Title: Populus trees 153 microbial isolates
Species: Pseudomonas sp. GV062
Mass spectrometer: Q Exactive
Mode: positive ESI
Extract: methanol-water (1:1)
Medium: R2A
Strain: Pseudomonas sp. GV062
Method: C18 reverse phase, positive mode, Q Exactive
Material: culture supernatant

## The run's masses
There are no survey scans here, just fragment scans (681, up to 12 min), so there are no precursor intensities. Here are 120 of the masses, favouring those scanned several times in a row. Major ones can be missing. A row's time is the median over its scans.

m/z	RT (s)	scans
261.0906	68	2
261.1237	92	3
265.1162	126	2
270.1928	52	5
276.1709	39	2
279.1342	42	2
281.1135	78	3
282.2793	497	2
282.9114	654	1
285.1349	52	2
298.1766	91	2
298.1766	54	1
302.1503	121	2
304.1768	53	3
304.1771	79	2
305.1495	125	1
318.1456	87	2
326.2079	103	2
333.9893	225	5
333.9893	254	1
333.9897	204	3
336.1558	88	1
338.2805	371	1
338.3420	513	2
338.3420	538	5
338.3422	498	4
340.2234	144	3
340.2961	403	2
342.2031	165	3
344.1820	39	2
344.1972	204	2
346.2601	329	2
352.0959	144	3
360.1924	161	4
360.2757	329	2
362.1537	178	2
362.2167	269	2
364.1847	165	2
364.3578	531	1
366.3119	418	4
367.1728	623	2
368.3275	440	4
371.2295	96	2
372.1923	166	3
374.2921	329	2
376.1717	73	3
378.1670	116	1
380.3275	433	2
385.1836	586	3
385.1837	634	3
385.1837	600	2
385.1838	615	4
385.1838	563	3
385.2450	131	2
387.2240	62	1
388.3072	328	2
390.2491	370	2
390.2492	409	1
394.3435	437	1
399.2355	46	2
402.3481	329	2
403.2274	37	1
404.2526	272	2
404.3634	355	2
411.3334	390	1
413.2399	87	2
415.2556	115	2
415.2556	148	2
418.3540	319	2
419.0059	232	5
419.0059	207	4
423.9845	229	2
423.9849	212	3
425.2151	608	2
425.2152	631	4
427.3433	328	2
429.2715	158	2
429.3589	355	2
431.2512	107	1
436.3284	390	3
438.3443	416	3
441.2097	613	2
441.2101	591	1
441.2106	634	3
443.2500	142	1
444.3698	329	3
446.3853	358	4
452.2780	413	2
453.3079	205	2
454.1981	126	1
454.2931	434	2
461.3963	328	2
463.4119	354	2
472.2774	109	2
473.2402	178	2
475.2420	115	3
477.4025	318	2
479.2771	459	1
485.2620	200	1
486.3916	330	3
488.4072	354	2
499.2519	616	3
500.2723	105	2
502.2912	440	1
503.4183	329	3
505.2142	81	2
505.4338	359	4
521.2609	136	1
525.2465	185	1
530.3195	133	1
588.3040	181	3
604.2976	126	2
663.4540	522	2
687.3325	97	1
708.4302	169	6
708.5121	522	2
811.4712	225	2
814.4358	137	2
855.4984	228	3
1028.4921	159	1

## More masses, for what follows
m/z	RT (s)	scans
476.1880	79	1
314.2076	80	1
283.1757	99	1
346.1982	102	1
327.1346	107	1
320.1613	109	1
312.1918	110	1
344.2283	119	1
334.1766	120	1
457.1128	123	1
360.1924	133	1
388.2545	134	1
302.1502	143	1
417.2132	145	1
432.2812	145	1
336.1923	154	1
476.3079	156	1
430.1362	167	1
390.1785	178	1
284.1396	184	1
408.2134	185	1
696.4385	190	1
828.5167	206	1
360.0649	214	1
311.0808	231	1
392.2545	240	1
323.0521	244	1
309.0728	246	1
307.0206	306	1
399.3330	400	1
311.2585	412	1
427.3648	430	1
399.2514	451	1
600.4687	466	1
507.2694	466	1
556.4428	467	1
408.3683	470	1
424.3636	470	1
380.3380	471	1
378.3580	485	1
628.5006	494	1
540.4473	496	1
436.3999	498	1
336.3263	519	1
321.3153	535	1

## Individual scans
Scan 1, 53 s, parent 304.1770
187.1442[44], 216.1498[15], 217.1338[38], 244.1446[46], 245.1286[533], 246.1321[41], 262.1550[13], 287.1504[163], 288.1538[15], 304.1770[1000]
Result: Tentatively N=C(N)NCCCC1NC(=O)C(Cc2ccccc2)NC1=O or a related isomer (C15H21N5O2, [M+H]+). Confidence 0.65.
Peaks: 187.1442 = C9H19N2O2+ | 217.1338 = C13H17N2O+ | 244.1446 = C14H18N3O+ | 245.1286 = C14H17N2O2+ | 287.1504 = C15H19N4O2+ | 304.1770 = C15H22N5O2+ (precursor)

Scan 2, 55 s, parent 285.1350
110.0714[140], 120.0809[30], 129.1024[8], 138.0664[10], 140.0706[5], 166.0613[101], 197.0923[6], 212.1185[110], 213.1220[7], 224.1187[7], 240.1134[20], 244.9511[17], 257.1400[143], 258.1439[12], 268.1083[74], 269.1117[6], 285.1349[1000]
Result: Tentatively CYCLO(-HIS-PHE), O=C1NC(Cc2cnc[nH]2)C(=O)NC1Cc1ccccc1 or a related isomer (C15H16N4O2, [M+H]+). Confidence 0.65.
Peaks: 110.0714 = C5H8N3+ | 120.0809 = C8H10N+ | 138.0664 = C6H8N3O+ | 166.0613 = C7H8N3O2+ | 212.1185 = C13H14N3+ | 224.1187 = C14H14N3+ | 240.1134 = C14H14N3O+ | 257.1400 = C14H17N4O+ | 268.1083 = C15H14N3O2+ | 285.1349 = C15H17N4O2+ (precursor)

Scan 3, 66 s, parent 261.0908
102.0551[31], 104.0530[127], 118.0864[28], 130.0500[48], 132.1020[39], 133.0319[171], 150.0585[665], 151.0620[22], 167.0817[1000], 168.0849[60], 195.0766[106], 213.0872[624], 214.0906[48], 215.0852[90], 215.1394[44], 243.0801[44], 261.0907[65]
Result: Putatively PyroGlu-Met (C10H16N2O4S, [M+H]+): CSCCC(NC(=O)C1CCC(=O)N1)C(=O)O.
Peaks: 102.0551 = C4H8NO2+ | 104.0530 = C4H10NS+ | 118.0864 = C5H12NO2+ | 130.0500 = C5H8NO3+ | 132.1020 = C6H14NO2+ | 133.0319 = C5H9O2S+ | 150.0585 = C5H12NO2S+ | 167.0817 = C8H11N2O2+ | 195.0766 = C9H11N2O3+ | 213.0872 = C9H13N2O4+ | 215.0852 = C9H15N2O2S+ | 243.0801 = C10H15N2O3S+ | 261.0907 = C10H17N2O4S+ (precursor)

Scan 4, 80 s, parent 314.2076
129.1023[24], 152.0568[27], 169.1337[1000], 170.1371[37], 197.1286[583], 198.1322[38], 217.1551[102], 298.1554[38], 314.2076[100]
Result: Likely Pro-Val-Val, CC(C)C(NC(=O)C(NC(=O)C1CCCN1)C(C)C)C(=O)O or a close isomer (C15H27N3O4, [M+H]+). Confidence 0.79.
Peaks: 169.1337 = C9H17N2O+ | 197.1286 = C10H17N2O2+ | 217.1551 = C10H21N2O3+ | 314.2076 = C15H28N3O4+ (precursor)

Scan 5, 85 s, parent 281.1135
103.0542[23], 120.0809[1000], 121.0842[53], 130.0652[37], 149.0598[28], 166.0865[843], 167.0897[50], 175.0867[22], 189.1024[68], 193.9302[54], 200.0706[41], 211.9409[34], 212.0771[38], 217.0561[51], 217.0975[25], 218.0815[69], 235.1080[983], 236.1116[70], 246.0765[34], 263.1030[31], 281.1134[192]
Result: Formula C13H16N2O5, ion [M+H]+. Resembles Asp-Phe (NC(CC(=O)O)C(=O)NC(Cc1ccccc1)C(=O)O) but not peak for peak; possibly an isomer.
Peaks: 103.0542 = C8H7+ | 120.0809 = C8H10N+ | 130.0652 = C9H8N+ | 149.0598 = C9H9O2+ | 166.0865 = C9H12NO2+ | 175.0867 = C10H11N2O+ | 200.0706 = C12H10NO2+ | 217.0975 = C12H13N2O2+ | 235.1080 = C12H15N2O3+ | 246.0765 = C13H12NO4+ | 281.1134 = C13H17N2O5+ (precursor)

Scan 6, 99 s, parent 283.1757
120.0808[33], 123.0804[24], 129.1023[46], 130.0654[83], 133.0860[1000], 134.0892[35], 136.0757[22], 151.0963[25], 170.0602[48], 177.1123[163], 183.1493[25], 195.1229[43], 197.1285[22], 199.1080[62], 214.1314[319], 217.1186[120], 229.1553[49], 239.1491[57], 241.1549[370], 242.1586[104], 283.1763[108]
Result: Tentatively Hexaethylene glycol, OCCOCCOCCOCCOCCOCCO (C12H26O7, [M+H]+). Confidence 0.62.
Chance of each structure for C12H26O7 [M+H]+: Hexaethylene glycol, OCCOCCOCCOCCOCCOCCO 0.62 | other 0.38
Peaks: 133.0860 = C6H13O3+ | 177.1123 = C8H17O4+ | 195.1229 = C8H19O5+ | 239.1491 = C10H23O6+ | 283.1763 = C12H27O7+ (precursor)

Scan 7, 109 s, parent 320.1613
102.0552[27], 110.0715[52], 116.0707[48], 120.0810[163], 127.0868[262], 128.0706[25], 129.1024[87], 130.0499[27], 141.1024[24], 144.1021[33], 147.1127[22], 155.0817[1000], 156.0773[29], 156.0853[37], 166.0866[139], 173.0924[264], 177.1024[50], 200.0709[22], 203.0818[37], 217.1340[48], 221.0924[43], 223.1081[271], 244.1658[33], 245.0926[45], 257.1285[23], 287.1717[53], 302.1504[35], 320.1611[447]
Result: Tentatively Pro-Gly-Phe, O=C(CNC(=O)C1CCCN1)NC(Cc1ccccc1)C(=O)O or a related isomer (C16H21N3O4, [M+H]+). Confidence 0.53.
Peaks: 110.0715 = C5H8N3+ | 116.0707 = C5H10NO2+ | 120.0810 = C8H10N+ | 127.0868 = C6H11N2O+ | 129.1024 = C6H13N2O+ | 155.0817 = C7H11N2O2+ | 166.0866 = C9H12NO2+ | 173.0924 = C7H13N2O3+ | 177.1024 = C10H13N2O+ | 217.1340 = C13H17N2O+ | 221.0924 = C11H13N2O3+ | 223.1081 = C11H15N2O3+ | 245.0926 = C13H13N2O3+ | 320.1611 = C16H22N3O4+ (precursor)

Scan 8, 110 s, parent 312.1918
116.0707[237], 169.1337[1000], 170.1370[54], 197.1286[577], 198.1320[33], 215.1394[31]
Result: Tentatively Pro-Val-Pro, CC(C)C(NC(=O)C1CCCN1)C(=O)N1CCCC1C(=O)O or a related isomer (C15H25N3O4, [M+H]+). Confidence 0.52.
Chance of each structure for C15H25N3O4 [M+H]+: Pro-Val-Pro, CC(C)C(NC(=O)C1CCCN1)C(=O)N1CCCC1C(=O)O 0.30 | Val-pro-pro, CC(C)C(N)C(=O)N1CCCC1C(=O)N1CCCC1C(=O)O 0.11 | other 0.59
Peaks: 116.0707 = C5H10NO2+ | 169.1337 = C9H17N2O+ | 197.1286 = C10H17N2O2+

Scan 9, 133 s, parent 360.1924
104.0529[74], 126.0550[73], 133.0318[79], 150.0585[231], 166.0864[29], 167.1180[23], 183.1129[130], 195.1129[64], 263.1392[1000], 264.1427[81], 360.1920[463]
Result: Tentatively Pro-Pro-Phe, O=C(O)C(Cc1ccccc1)NC(=O)C1CCCN1C(=O)C1CCCN1 or a related isomer (C19H25N3O4, [M+H]+). Confidence 0.51.
Peaks: 126.0550 = C6H8NO2+ | 183.1129 = C9H15N2O2+ | 195.1129 = C10H15N2O2+ | 263.1392 = C14H19N2O3+ | 360.1920 = C19H26N3O4+ (precursor)

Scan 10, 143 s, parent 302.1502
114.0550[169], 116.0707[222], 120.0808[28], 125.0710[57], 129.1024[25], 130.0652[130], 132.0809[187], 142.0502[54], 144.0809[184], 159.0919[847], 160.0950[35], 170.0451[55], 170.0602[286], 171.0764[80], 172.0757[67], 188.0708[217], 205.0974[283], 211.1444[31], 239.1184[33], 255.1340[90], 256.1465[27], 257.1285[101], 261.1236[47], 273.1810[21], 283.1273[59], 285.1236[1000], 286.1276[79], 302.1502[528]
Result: C16H19N3O3, [M+H]+: trp-pro or an isomer (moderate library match). NC(Cc1c[nH]c2ccccc12)C(=O)N1CCCC1C(=O)O.
Peaks: 132.0809 = C9H10N+ | 144.0809 = C10H10N+ | 159.0919 = C10H11N2+ | 170.0602 = C11H8NO+ | 257.1285 = C15H17N2O2+ | 285.1236 = C16H17N2O3+ | 302.1502 = C16H20N3O3+ (precursor)

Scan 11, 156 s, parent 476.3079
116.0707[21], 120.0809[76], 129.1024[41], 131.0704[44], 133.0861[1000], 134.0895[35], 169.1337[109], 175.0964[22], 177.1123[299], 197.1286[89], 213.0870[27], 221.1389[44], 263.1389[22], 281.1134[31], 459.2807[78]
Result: Likely decaethylene glycol, OCCOCCOCCOCCOCCOCCOCCOCCOCCOCCO or a close isomer (C20H42O11, [M+NH4]+). Confidence 0.81.
Chance of each structure for C20H42O11 [M+NH4]+: decaethylene glycol, OCCOCCOCCOCCOCCOCCOCCOCCOCCOCCO 0.37 | other 0.63
Peaks: 131.0704 = C6H11O3+ | 133.0861 = C6H13O3+ | 177.1123 = C8H17O4+ | 221.1389 = C10H21O5+ | 459.2807 = C20H43O11+

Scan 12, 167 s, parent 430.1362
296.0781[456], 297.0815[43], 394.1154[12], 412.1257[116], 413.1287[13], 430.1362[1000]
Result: Tentatively O=c1[nH]c(=O)c2nc(-c3c[nH]c4ccccc34)c(=O)n(CC(O)C(O)C(O)CO)c2[nH]1 (C19H19N5O7, [M+H]+). Confidence 0.63.
Chance of each structure for C19H19N5O7 [M+H]+: O=c1[nH]c(=O)c2nc(-c3c[nH]c4ccccc34)c(=O)n(CC(O)C(O)C(O)CO)c2[nH]1 0.63 | other 0.37
Peaks: 296.0781 = C14H10N5O3+ | 412.1257 = C19H18N5O6+ | 430.1362 = C19H20N5O7+ (precursor)

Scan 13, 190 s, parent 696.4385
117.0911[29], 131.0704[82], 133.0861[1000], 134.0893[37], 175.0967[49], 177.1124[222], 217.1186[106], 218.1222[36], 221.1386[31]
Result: Tentatively HO-PEG15-OH, OCCOCCOCCOCCOCCOCCOCCOCCOCCOCCOCCOCCOCCOCCOCCO (C30H62O16, [M+NH4]+). Confidence 0.60.
Chance of each structure for C30H62O16 [M+NH4]+: HO-PEG15-OH, OCCOCCOCCOCCOCCOCCOCCOCCOCCOCCOCCOCCOCCOCCOCCO 0.60 | other 0.40
Peaks: 131.0704 = C6H11O3+ | 133.0861 = C6H13O3+ | 175.0967 = C8H15O4+ | 177.1124 = C8H17O4+

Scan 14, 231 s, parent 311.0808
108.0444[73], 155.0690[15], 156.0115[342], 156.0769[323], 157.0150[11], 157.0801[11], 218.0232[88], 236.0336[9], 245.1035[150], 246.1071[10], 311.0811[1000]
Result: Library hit: Sulfadimethoxine; C12H14N4O4S; [M+H]+; COc1cc(NS(=O)(=O)c2ccc(N)cc2)nc(OC)n1. Regioisomers cannot be ruled out by MS2.
Peaks: 108.0444 = C6H6NO+ | 156.0115 = C6H6NO2S+ | 156.0769 = C6H10N3O2+ | 218.0232 = C6H8N3O4S+ | 245.1035 = C12H13N4O2+ | 311.0811 = C12H15N4O4S+ (precursor)

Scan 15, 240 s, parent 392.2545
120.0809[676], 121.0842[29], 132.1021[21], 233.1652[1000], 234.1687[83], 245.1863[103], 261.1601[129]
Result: Tentatively Phe-Leu-Leu, CC(C)CC(NC(=O)C(CC(C)C)NC(=O)C(N)Cc1ccccc1)C(=O)O or a related isomer (C21H33N3O4, [M+H]+). Confidence 0.53. Likely class: Polypeptides.
Chance of each structure for C21H33N3O4 [M+H]+: Phe-Leu-Leu, CC(C)CC(NC(=O)C(CC(C)C)NC(=O)C(N)Cc1ccccc1)C(=O)O 0.34 | Phe-Leu-Ile, CCC(C)C(NC(=O)C(CC(C)C)NC(=O)C(N)Cc1ccccc1)C(=O)O 0.14 | Phe-Ile-Leu, CCC(C)C(NC(=O)C(N)Cc1ccccc1)C(=O)NC(CC(C)C)C(=O)O 0.08 | Phe-Ile-Ile, CCC(C)C(NC(=O)C(NC(=O)C(N)Cc1ccccc1)C(C)CC)C(=O)O 0.05 | other 0.39
Peaks: 120.0809 = C8H10N+ | 233.1652 = C14H21N2O+ | 245.1863 = C12H25N2O3+ | 261.1601 = C15H21N2O2+

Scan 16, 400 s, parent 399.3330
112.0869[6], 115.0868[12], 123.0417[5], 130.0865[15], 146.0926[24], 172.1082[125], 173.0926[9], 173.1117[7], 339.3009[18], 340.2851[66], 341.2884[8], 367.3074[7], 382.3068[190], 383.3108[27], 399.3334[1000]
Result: Tentatively CCCCCCCCCCCCCC(=O)NC(CCCN=C(N)N)C(=O)OC or a related isomer (C21H42N4O3, [M+H]+). Confidence 0.63.
Peaks: 115.0868 = C5H11N2O+ | 130.0865 = C6H12NO2+ | 146.0926 = C5H12N3O2+ | 172.1082 = C7H14N3O2+ | 173.0926 = C7H13N2O3+ | 339.3009 = C20H39N2O2+ | 340.2851 = C20H38NO3+ | 382.3068 = C21H40N3O3+ | 399.3334 = C21H43N4O3+ (precursor)

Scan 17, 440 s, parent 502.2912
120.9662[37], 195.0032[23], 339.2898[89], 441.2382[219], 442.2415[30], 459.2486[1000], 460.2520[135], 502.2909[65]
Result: C23H46NO7P, seen as [M+Na]+: LPE 18:1. Double-bond position and branching are not determined.
Peaks: 195.0032 = C3H9NaO6P+ | 339.2898 = C21H39O3+ | 441.2382 = C21H39NaO6P+ | 459.2486 = C21H41NaO7P+ | 502.2909 = C23H46NNaO7P+ (precursor)

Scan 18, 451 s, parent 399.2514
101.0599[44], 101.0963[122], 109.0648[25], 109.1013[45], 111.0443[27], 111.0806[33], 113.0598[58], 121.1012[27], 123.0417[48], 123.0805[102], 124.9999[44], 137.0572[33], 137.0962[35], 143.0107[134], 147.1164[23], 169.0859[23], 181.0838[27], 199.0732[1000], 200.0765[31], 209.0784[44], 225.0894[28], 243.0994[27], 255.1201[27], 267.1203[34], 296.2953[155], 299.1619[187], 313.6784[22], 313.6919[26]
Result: Formula C18H39O7P, ion [M+H]+. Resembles Tri(butoxyethyl)phosphate (CCCCOCCOP(=O)(OCCOCCCC)OCCOCCCC) but not peak for peak; possibly an isomer.
Peaks: 124.9999 = C2H6O4P+ | 143.0107 = C2H8O5P+ | 199.0732 = C6H16O5P+ | 225.0894 = C8H18O5P+ | 243.0994 = C8H20O6P+ | 299.1619 = C12H28O6P+

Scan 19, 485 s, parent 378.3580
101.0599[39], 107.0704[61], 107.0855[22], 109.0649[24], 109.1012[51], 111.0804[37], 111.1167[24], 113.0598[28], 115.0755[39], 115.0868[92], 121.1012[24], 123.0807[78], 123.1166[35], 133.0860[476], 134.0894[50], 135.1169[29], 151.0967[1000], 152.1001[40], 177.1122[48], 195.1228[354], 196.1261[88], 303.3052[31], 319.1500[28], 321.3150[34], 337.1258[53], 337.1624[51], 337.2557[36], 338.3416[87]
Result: Tentatively 2-[2-(2-pentadecoxyethoxy)ethoxy]ethanol, CCCCCCCCCCCCCCCOCCOCCOCCO or a related isomer (C21H44O4, [M+NH4]+). Confidence 0.54.
Peaks: 107.0704 = C4H11O3+ | 109.1012 = C8H13+ | 123.0807 = C8H11O+ | 151.0967 = C6H15O4+

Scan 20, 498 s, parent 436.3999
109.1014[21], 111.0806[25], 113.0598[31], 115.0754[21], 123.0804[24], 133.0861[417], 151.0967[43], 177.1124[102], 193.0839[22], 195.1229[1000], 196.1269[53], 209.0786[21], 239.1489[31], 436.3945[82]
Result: Tentatively 2-[2-[2-(2-hexadecoxyethoxy)ethoxy]ethoxy]ethanol, CCCCCCCCCCCCCCCCOCCOCCOCCOCCO or a related isomer (C24H50O5, [M+NH4]+). Confidence 0.69.
Peaks: 151.0967 = C6H15O4+ | 195.1229 = C8H19O5+

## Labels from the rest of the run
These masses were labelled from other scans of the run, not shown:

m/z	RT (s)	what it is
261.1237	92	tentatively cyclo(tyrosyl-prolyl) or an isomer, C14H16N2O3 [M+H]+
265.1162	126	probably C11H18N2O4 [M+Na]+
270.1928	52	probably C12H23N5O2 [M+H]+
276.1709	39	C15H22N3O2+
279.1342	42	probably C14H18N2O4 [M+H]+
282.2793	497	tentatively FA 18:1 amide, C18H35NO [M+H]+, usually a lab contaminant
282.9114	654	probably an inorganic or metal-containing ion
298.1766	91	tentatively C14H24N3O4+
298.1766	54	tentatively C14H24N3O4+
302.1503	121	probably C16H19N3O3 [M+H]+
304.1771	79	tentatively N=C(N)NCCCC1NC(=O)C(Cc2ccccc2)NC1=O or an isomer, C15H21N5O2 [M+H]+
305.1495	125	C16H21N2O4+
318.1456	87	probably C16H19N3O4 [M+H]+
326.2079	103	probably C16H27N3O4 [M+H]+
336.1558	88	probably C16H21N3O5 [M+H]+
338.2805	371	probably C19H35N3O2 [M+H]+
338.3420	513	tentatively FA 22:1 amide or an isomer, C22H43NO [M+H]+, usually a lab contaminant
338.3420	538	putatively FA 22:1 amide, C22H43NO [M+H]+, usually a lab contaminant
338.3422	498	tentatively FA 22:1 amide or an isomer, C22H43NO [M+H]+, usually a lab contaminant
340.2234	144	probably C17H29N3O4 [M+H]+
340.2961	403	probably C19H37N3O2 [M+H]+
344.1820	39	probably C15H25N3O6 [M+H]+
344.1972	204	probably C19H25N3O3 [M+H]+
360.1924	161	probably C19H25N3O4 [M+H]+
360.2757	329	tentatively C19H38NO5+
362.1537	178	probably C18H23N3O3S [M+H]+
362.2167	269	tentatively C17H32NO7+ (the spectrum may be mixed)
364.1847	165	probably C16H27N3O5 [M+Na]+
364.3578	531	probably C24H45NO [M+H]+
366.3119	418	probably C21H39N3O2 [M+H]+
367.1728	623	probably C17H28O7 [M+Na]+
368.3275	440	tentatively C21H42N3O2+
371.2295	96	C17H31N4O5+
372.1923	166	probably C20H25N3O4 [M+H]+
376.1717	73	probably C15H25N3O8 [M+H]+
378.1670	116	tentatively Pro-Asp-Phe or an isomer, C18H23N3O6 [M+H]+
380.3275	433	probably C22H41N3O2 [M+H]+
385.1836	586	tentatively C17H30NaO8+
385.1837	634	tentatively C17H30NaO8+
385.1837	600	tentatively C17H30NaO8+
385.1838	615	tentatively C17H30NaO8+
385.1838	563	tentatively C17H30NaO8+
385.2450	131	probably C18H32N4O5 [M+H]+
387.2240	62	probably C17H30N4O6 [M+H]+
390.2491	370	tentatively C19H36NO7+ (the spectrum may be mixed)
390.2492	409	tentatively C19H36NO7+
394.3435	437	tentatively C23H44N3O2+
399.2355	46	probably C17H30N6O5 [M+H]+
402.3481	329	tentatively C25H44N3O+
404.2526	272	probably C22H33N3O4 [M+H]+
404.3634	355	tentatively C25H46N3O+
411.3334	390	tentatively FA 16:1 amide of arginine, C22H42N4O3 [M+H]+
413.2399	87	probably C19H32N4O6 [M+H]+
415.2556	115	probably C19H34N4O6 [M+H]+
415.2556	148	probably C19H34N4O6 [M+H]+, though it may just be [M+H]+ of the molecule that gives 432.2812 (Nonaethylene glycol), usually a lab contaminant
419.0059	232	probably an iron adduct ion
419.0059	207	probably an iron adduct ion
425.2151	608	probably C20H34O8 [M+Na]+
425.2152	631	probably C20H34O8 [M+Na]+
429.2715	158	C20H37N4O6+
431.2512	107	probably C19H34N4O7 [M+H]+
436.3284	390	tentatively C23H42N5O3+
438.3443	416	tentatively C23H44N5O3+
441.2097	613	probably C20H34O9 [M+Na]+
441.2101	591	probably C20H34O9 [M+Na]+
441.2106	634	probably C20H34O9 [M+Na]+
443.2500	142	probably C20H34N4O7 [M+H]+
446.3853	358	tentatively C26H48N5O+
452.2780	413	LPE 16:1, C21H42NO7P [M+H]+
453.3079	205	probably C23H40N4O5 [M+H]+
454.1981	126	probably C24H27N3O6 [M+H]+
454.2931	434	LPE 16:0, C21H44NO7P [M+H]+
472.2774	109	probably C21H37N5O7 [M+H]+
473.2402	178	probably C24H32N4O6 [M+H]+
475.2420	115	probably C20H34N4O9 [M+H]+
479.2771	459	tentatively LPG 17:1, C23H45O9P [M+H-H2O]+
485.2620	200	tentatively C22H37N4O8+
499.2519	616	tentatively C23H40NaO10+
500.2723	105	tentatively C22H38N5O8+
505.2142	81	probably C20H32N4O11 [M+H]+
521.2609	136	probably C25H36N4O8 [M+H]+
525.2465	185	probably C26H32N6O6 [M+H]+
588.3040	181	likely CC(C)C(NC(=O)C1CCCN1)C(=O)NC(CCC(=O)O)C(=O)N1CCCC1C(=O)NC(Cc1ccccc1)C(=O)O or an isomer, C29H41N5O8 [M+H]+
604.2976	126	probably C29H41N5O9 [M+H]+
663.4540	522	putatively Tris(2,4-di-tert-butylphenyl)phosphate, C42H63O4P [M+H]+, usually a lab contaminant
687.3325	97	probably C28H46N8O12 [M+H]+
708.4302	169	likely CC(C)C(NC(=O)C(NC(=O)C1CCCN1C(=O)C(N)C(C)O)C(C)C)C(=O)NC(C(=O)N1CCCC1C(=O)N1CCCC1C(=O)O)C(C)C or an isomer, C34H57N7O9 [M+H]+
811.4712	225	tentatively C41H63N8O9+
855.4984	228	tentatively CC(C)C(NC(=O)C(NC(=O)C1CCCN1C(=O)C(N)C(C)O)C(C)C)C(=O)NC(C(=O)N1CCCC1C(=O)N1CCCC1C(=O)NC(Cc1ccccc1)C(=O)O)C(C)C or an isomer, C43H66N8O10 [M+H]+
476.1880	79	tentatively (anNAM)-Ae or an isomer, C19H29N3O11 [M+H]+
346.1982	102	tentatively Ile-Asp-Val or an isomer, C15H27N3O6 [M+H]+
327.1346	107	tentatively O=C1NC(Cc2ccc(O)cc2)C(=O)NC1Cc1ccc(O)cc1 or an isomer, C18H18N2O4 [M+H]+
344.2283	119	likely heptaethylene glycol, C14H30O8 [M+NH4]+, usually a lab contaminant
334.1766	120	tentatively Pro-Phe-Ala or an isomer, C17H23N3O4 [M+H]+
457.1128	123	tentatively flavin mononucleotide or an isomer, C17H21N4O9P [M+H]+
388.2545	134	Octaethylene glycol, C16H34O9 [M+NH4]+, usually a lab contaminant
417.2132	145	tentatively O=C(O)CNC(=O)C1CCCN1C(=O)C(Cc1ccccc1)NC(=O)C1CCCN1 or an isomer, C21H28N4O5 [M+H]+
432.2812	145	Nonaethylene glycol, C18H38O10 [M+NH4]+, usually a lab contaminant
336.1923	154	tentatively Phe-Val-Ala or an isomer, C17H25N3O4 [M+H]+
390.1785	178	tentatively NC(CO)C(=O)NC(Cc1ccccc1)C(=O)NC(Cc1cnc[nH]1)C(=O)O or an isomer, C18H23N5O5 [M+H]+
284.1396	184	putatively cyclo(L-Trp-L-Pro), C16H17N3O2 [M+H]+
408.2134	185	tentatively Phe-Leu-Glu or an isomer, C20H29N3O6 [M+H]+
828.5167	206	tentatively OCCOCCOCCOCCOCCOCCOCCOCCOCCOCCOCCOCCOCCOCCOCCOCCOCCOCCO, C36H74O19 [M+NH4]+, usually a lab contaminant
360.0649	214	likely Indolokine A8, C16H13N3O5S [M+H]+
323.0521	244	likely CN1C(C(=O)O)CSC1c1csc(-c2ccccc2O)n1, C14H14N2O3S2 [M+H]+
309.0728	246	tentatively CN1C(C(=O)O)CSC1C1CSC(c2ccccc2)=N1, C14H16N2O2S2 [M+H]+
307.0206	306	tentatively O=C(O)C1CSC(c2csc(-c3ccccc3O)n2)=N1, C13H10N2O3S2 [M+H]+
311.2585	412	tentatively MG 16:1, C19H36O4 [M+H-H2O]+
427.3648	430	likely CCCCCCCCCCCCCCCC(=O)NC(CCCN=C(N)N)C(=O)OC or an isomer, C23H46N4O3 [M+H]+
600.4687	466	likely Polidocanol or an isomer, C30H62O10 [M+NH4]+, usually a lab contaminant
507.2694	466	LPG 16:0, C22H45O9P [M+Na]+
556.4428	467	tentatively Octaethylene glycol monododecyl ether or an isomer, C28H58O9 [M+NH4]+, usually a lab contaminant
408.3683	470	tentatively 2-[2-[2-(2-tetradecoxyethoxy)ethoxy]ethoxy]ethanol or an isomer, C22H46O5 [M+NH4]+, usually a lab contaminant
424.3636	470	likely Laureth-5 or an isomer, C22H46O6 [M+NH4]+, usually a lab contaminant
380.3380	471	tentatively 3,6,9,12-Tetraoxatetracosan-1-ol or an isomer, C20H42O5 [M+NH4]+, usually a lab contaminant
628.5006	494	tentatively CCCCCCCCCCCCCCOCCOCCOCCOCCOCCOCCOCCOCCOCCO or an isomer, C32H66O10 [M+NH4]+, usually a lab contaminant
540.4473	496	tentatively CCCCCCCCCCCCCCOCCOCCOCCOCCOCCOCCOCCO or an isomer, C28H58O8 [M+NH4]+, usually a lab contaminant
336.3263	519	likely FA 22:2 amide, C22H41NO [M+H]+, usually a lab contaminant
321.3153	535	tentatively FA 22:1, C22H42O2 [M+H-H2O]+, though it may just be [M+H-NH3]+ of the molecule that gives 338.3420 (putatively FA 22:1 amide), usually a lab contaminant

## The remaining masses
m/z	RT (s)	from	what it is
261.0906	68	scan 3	putatively PyroGlu-Met, C10H16N2O4S [M+H]+
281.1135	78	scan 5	tentatively Asp-Phe or an isomer, C13H16N2O5 [M+H]+
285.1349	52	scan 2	tentatively CYCLO(-HIS-PHE) or an isomer, C15H16N4O2 [M+H]+
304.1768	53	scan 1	tentatively N=C(N)NCCCC1NC(=O)C(Cc2ccccc2)NC1=O or an isomer, C15H21N5O2 [M+H]+
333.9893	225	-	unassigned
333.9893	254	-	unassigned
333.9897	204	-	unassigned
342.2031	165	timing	probably [M+H]+ of the molecule that gives 364.1847 (C16H27N3O5)
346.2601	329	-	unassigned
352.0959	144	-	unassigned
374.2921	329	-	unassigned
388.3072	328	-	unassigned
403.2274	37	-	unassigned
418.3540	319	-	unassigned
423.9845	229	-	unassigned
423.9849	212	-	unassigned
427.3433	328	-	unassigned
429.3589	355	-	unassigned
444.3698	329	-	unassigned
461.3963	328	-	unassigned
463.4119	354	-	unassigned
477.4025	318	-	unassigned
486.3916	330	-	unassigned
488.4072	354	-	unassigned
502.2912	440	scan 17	putatively LPE 18:1, C23H46NO7P [M+Na]+
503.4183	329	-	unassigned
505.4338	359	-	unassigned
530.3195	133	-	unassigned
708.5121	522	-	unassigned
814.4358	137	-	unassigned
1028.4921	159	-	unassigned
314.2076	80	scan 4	likely Pro-Val-Val or an isomer, C15H27N3O4 [M+H]+
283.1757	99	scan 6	tentatively Hexaethylene glycol, C12H26O7 [M+H]+, usually a lab contaminant
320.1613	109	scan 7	tentatively Pro-Gly-Phe or an isomer, C16H21N3O4 [M+H]+
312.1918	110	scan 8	tentatively Pro-Val-Pro or an isomer, C15H25N3O4 [M+H]+
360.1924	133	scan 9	tentatively Pro-Pro-Phe or an isomer, C19H25N3O4 [M+H]+
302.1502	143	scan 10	tentatively trp-pro or an isomer, C16H19N3O3 [M+H]+
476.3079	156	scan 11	likely decaethylene glycol or an isomer, C20H42O11 [M+NH4]+, usually a lab contaminant
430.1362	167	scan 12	tentatively O=c1[nH]c(=O)c2nc(-c3c[nH]c4ccccc34)c(=O)n(CC(O)C(O)C(O)CO)c2[nH]1, C19H19N5O7 [M+H]+
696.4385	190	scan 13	tentatively HO-PEG15-OH, C30H62O16 [M+NH4]+, usually a lab contaminant
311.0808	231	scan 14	putatively Sulfadimethoxine, C12H14N4O4S [M+H]+, often an added standard
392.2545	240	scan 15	tentatively Phe-Leu-Leu or an isomer, C21H33N3O4 [M+H]+
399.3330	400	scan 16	tentatively CCCCCCCCCCCCCC(=O)NC(CCCN=C(N)N)C(=O)OC or an isomer, C21H42N4O3 [M+H]+
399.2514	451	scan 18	tentatively Tri(butoxyethyl)phosphate or an isomer, C18H39O7P [M+H]+, usually a lab contaminant
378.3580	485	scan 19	tentatively 2-[2-(2-pentadecoxyethoxy)ethoxy]ethanol or an isomer, C21H44O4 [M+NH4]+, usually a lab contaminant
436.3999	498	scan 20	tentatively 2-[2-[2-(2-hexadecoxyethoxy)ethoxy]ethoxy]ethanol or an isomer, C24H50O5 [M+NH4]+, usually a lab contaminant

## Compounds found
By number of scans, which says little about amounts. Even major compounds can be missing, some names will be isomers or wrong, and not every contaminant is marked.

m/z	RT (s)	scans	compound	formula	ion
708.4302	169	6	likely CC(C)C(NC(=O)C(NC(=O)C1CCCN1C(=O)C(N)C(C)O)C(C)C)C(=O)NC(C(=O)N1CCCC1C(=O)N1CCCC1C(=O)O)C(C)C or an isomer	C34H57N7O9	[M+H]+
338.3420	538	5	putatively FA 22:1 amide, usually a lab contaminant	C22H43NO	[M+H]+
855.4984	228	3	tentatively CC(C)C(NC(=O)C(NC(=O)C1CCCN1C(=O)C(N)C(C)O)C(C)C)C(=O)NC(C(=O)N1CCCC1C(=O)N1CCCC1C(=O)NC(Cc1ccccc1)C(=O)O)C(C)C or an isomer	C43H66N8O10	[M+H]+
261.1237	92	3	tentatively cyclo(tyrosyl-prolyl) or an isomer	C14H16N2O3	[M+H]+
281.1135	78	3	tentatively Asp-Phe or an isomer	C13H16N2O5	[M+H]+
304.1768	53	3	tentatively N=C(N)NCCCC1NC(=O)C(Cc2ccccc2)NC1=O or an isomer	C15H21N5O2	[M+H]+
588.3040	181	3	likely CC(C)C(NC(=O)C1CCCN1)C(=O)NC(CCC(=O)O)C(=O)N1CCCC1C(=O)NC(Cc1ccccc1)C(=O)O or an isomer	C29H41N5O8	[M+H]+
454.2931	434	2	LPE 16:0	C21H44NO7P	[M+H]+
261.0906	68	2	putatively PyroGlu-Met	C10H16N2O4S	[M+H]+
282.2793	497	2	tentatively FA 18:1 amide, usually a lab contaminant	C18H35NO	[M+H]+
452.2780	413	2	LPE 16:1	C21H42NO7P	[M+H]+
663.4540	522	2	putatively Tris(2,4-di-tert-butylphenyl)phosphate, usually a lab contaminant	C42H63O4P	[M+H]+
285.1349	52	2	tentatively CYCLO(-HIS-PHE) or an isomer	C15H16N4O2	[M+H]+
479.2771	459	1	tentatively LPG 17:1	C23H45O9P	[M+H-H2O]+
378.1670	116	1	tentatively Pro-Asp-Phe or an isomer	C18H23N3O6	[M+H]+
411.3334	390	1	tentatively FA 16:1 amide of arginine	C22H42N4O3	[M+H]+
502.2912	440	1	putatively LPE 18:1	C23H46NO7P	[M+Na]+
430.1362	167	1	tentatively O=c1[nH]c(=O)c2nc(-c3c[nH]c4ccccc34)c(=O)n(CC(O)C(O)C(O)CO)c2[nH]1	C19H19N5O7	[M+H]+
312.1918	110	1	tentatively Pro-Val-Pro or an isomer	C15H25N3O4	[M+H]+
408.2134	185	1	tentatively Phe-Leu-Glu or an isomer	C20H29N3O6	[M+H]+
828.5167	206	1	tentatively OCCOCCOCCOCCOCCOCCOCCOCCOCCOCCOCCOCCOCCOCCOCCOCCOCCOCCO, usually a lab contaminant	C36H74O19	[M+NH4]+
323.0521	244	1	likely CN1C(C(=O)O)CSC1c1csc(-c2ccccc2O)n1	C14H14N2O3S2	[M+H]+
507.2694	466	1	LPG 16:0	C22H45O9P	[M+Na]+
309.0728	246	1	tentatively CN1C(C(=O)O)CSC1C1CSC(c2ccccc2)=N1	C14H16N2O2S2	[M+H]+
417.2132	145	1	tentatively O=C(O)CNC(=O)C1CCCN1C(=O)C(Cc1ccccc1)NC(=O)C1CCCN1 or an isomer	C21H28N4O5	[M+H]+
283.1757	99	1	tentatively Hexaethylene glycol, usually a lab contaminant	C12H26O7	[M+H]+
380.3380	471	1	tentatively 3,6,9,12-Tetraoxatetracosan-1-ol or an isomer, usually a lab contaminant	C20H42O5	[M+NH4]+
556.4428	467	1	tentatively Octaethylene glycol monododecyl ether or an isomer, usually a lab contaminant	C28H58O9	[M+NH4]+
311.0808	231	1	putatively Sulfadimethoxine, often an added standard	C12H14N4O4S	[M+H]+
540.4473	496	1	tentatively CCCCCCCCCCCCCCOCCOCCOCCOCCOCCOCCOCCO or an isomer, usually a lab contaminant	C28H58O8	[M+NH4]+
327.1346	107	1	tentatively O=C1NC(Cc2ccc(O)cc2)C(=O)NC1Cc1ccc(O)cc1 or an isomer	C18H18N2O4	[M+H]+
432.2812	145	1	Nonaethylene glycol, usually a lab contaminant	C18H38O10	[M+NH4]+
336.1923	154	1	tentatively Phe-Val-Ala or an isomer	C17H25N3O4	[M+H]+
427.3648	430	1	likely CCCCCCCCCCCCCCCC(=O)NC(CCCN=C(N)N)C(=O)OC or an isomer	C23H46N4O3	[M+H]+
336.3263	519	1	likely FA 22:2 amide, usually a lab contaminant	C22H41NO	[M+H]+
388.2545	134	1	Octaethylene glycol, usually a lab contaminant	C16H34O9	[M+NH4]+
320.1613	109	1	tentatively Pro-Gly-Phe or an isomer	C16H21N3O4	[M+H]+
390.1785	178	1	tentatively NC(CO)C(=O)NC(Cc1ccccc1)C(=O)NC(Cc1cnc[nH]1)C(=O)O or an isomer	C18H23N5O5	[M+H]+
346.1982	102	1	tentatively Ile-Asp-Val or an isomer	C15H27N3O6	[M+H]+
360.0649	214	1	likely Indolokine A8	C16H13N3O5S	[M+H]+
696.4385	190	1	tentatively HO-PEG15-OH, usually a lab contaminant	C30H62O16	[M+NH4]+
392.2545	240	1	tentatively Phe-Leu-Leu or an isomer	C21H33N3O4	[M+H]+
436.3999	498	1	tentatively 2-[2-[2-(2-hexadecoxyethoxy)ethoxy]ethoxy]ethanol or an isomer, usually a lab contaminant	C24H50O5	[M+NH4]+
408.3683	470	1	tentatively 2-[2-[2-(2-tetradecoxyethoxy)ethoxy]ethoxy]ethanol or an isomer, usually a lab contaminant	C22H46O5	[M+NH4]+
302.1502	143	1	tentatively trp-pro or an isomer	C16H19N3O3	[M+H]+
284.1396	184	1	putatively cyclo(L-Trp-L-Pro)	C16H17N3O2	[M+H]+
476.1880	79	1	tentatively (anNAM)-Ae or an isomer	C19H29N3O11	[M+H]+
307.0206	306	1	tentatively O=C(O)C1CSC(c2csc(-c3ccccc3O)n2)=N1	C13H10N2O3S2	[M+H]+
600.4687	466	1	likely Polidocanol or an isomer, usually a lab contaminant	C30H62O10	[M+NH4]+
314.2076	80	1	likely Pro-Val-Val or an isomer	C15H27N3O4	[M+H]+
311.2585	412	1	tentatively MG 16:1	C19H36O4	[M+H-H2O]+
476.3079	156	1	likely decaethylene glycol or an isomer, usually a lab contaminant	C20H42O11	[M+NH4]+
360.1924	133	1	tentatively Pro-Pro-Phe or an isomer	C19H25N3O4	[M+H]+
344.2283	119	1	likely heptaethylene glycol, usually a lab contaminant	C14H30O8	[M+NH4]+
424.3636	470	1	likely Laureth-5 or an isomer, usually a lab contaminant	C22H46O6	[M+NH4]+
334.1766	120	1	tentatively Pro-Phe-Ala or an isomer	C17H23N3O4	[M+H]+
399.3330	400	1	tentatively CCCCCCCCCCCCCC(=O)NC(CCCN=C(N)N)C(=O)OC or an isomer	C21H42N4O3	[M+H]+
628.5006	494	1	tentatively CCCCCCCCCCCCCCOCCOCCOCCOCCOCCOCCOCCOCCOCCO or an isomer, usually a lab contaminant	C32H66O10	[M+NH4]+
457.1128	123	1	tentatively flavin mononucleotide or an isomer	C17H21N4O9P	[M+H]+
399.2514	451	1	tentatively Tri(butoxyethyl)phosphate or an isomer, usually a lab contaminant	C18H39O7P	[M+H]+
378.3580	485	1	tentatively 2-[2-(2-pentadecoxyethoxy)ethoxy]ethanol or an isomer, usually a lab contaminant	C21H44O4	[M+NH4]+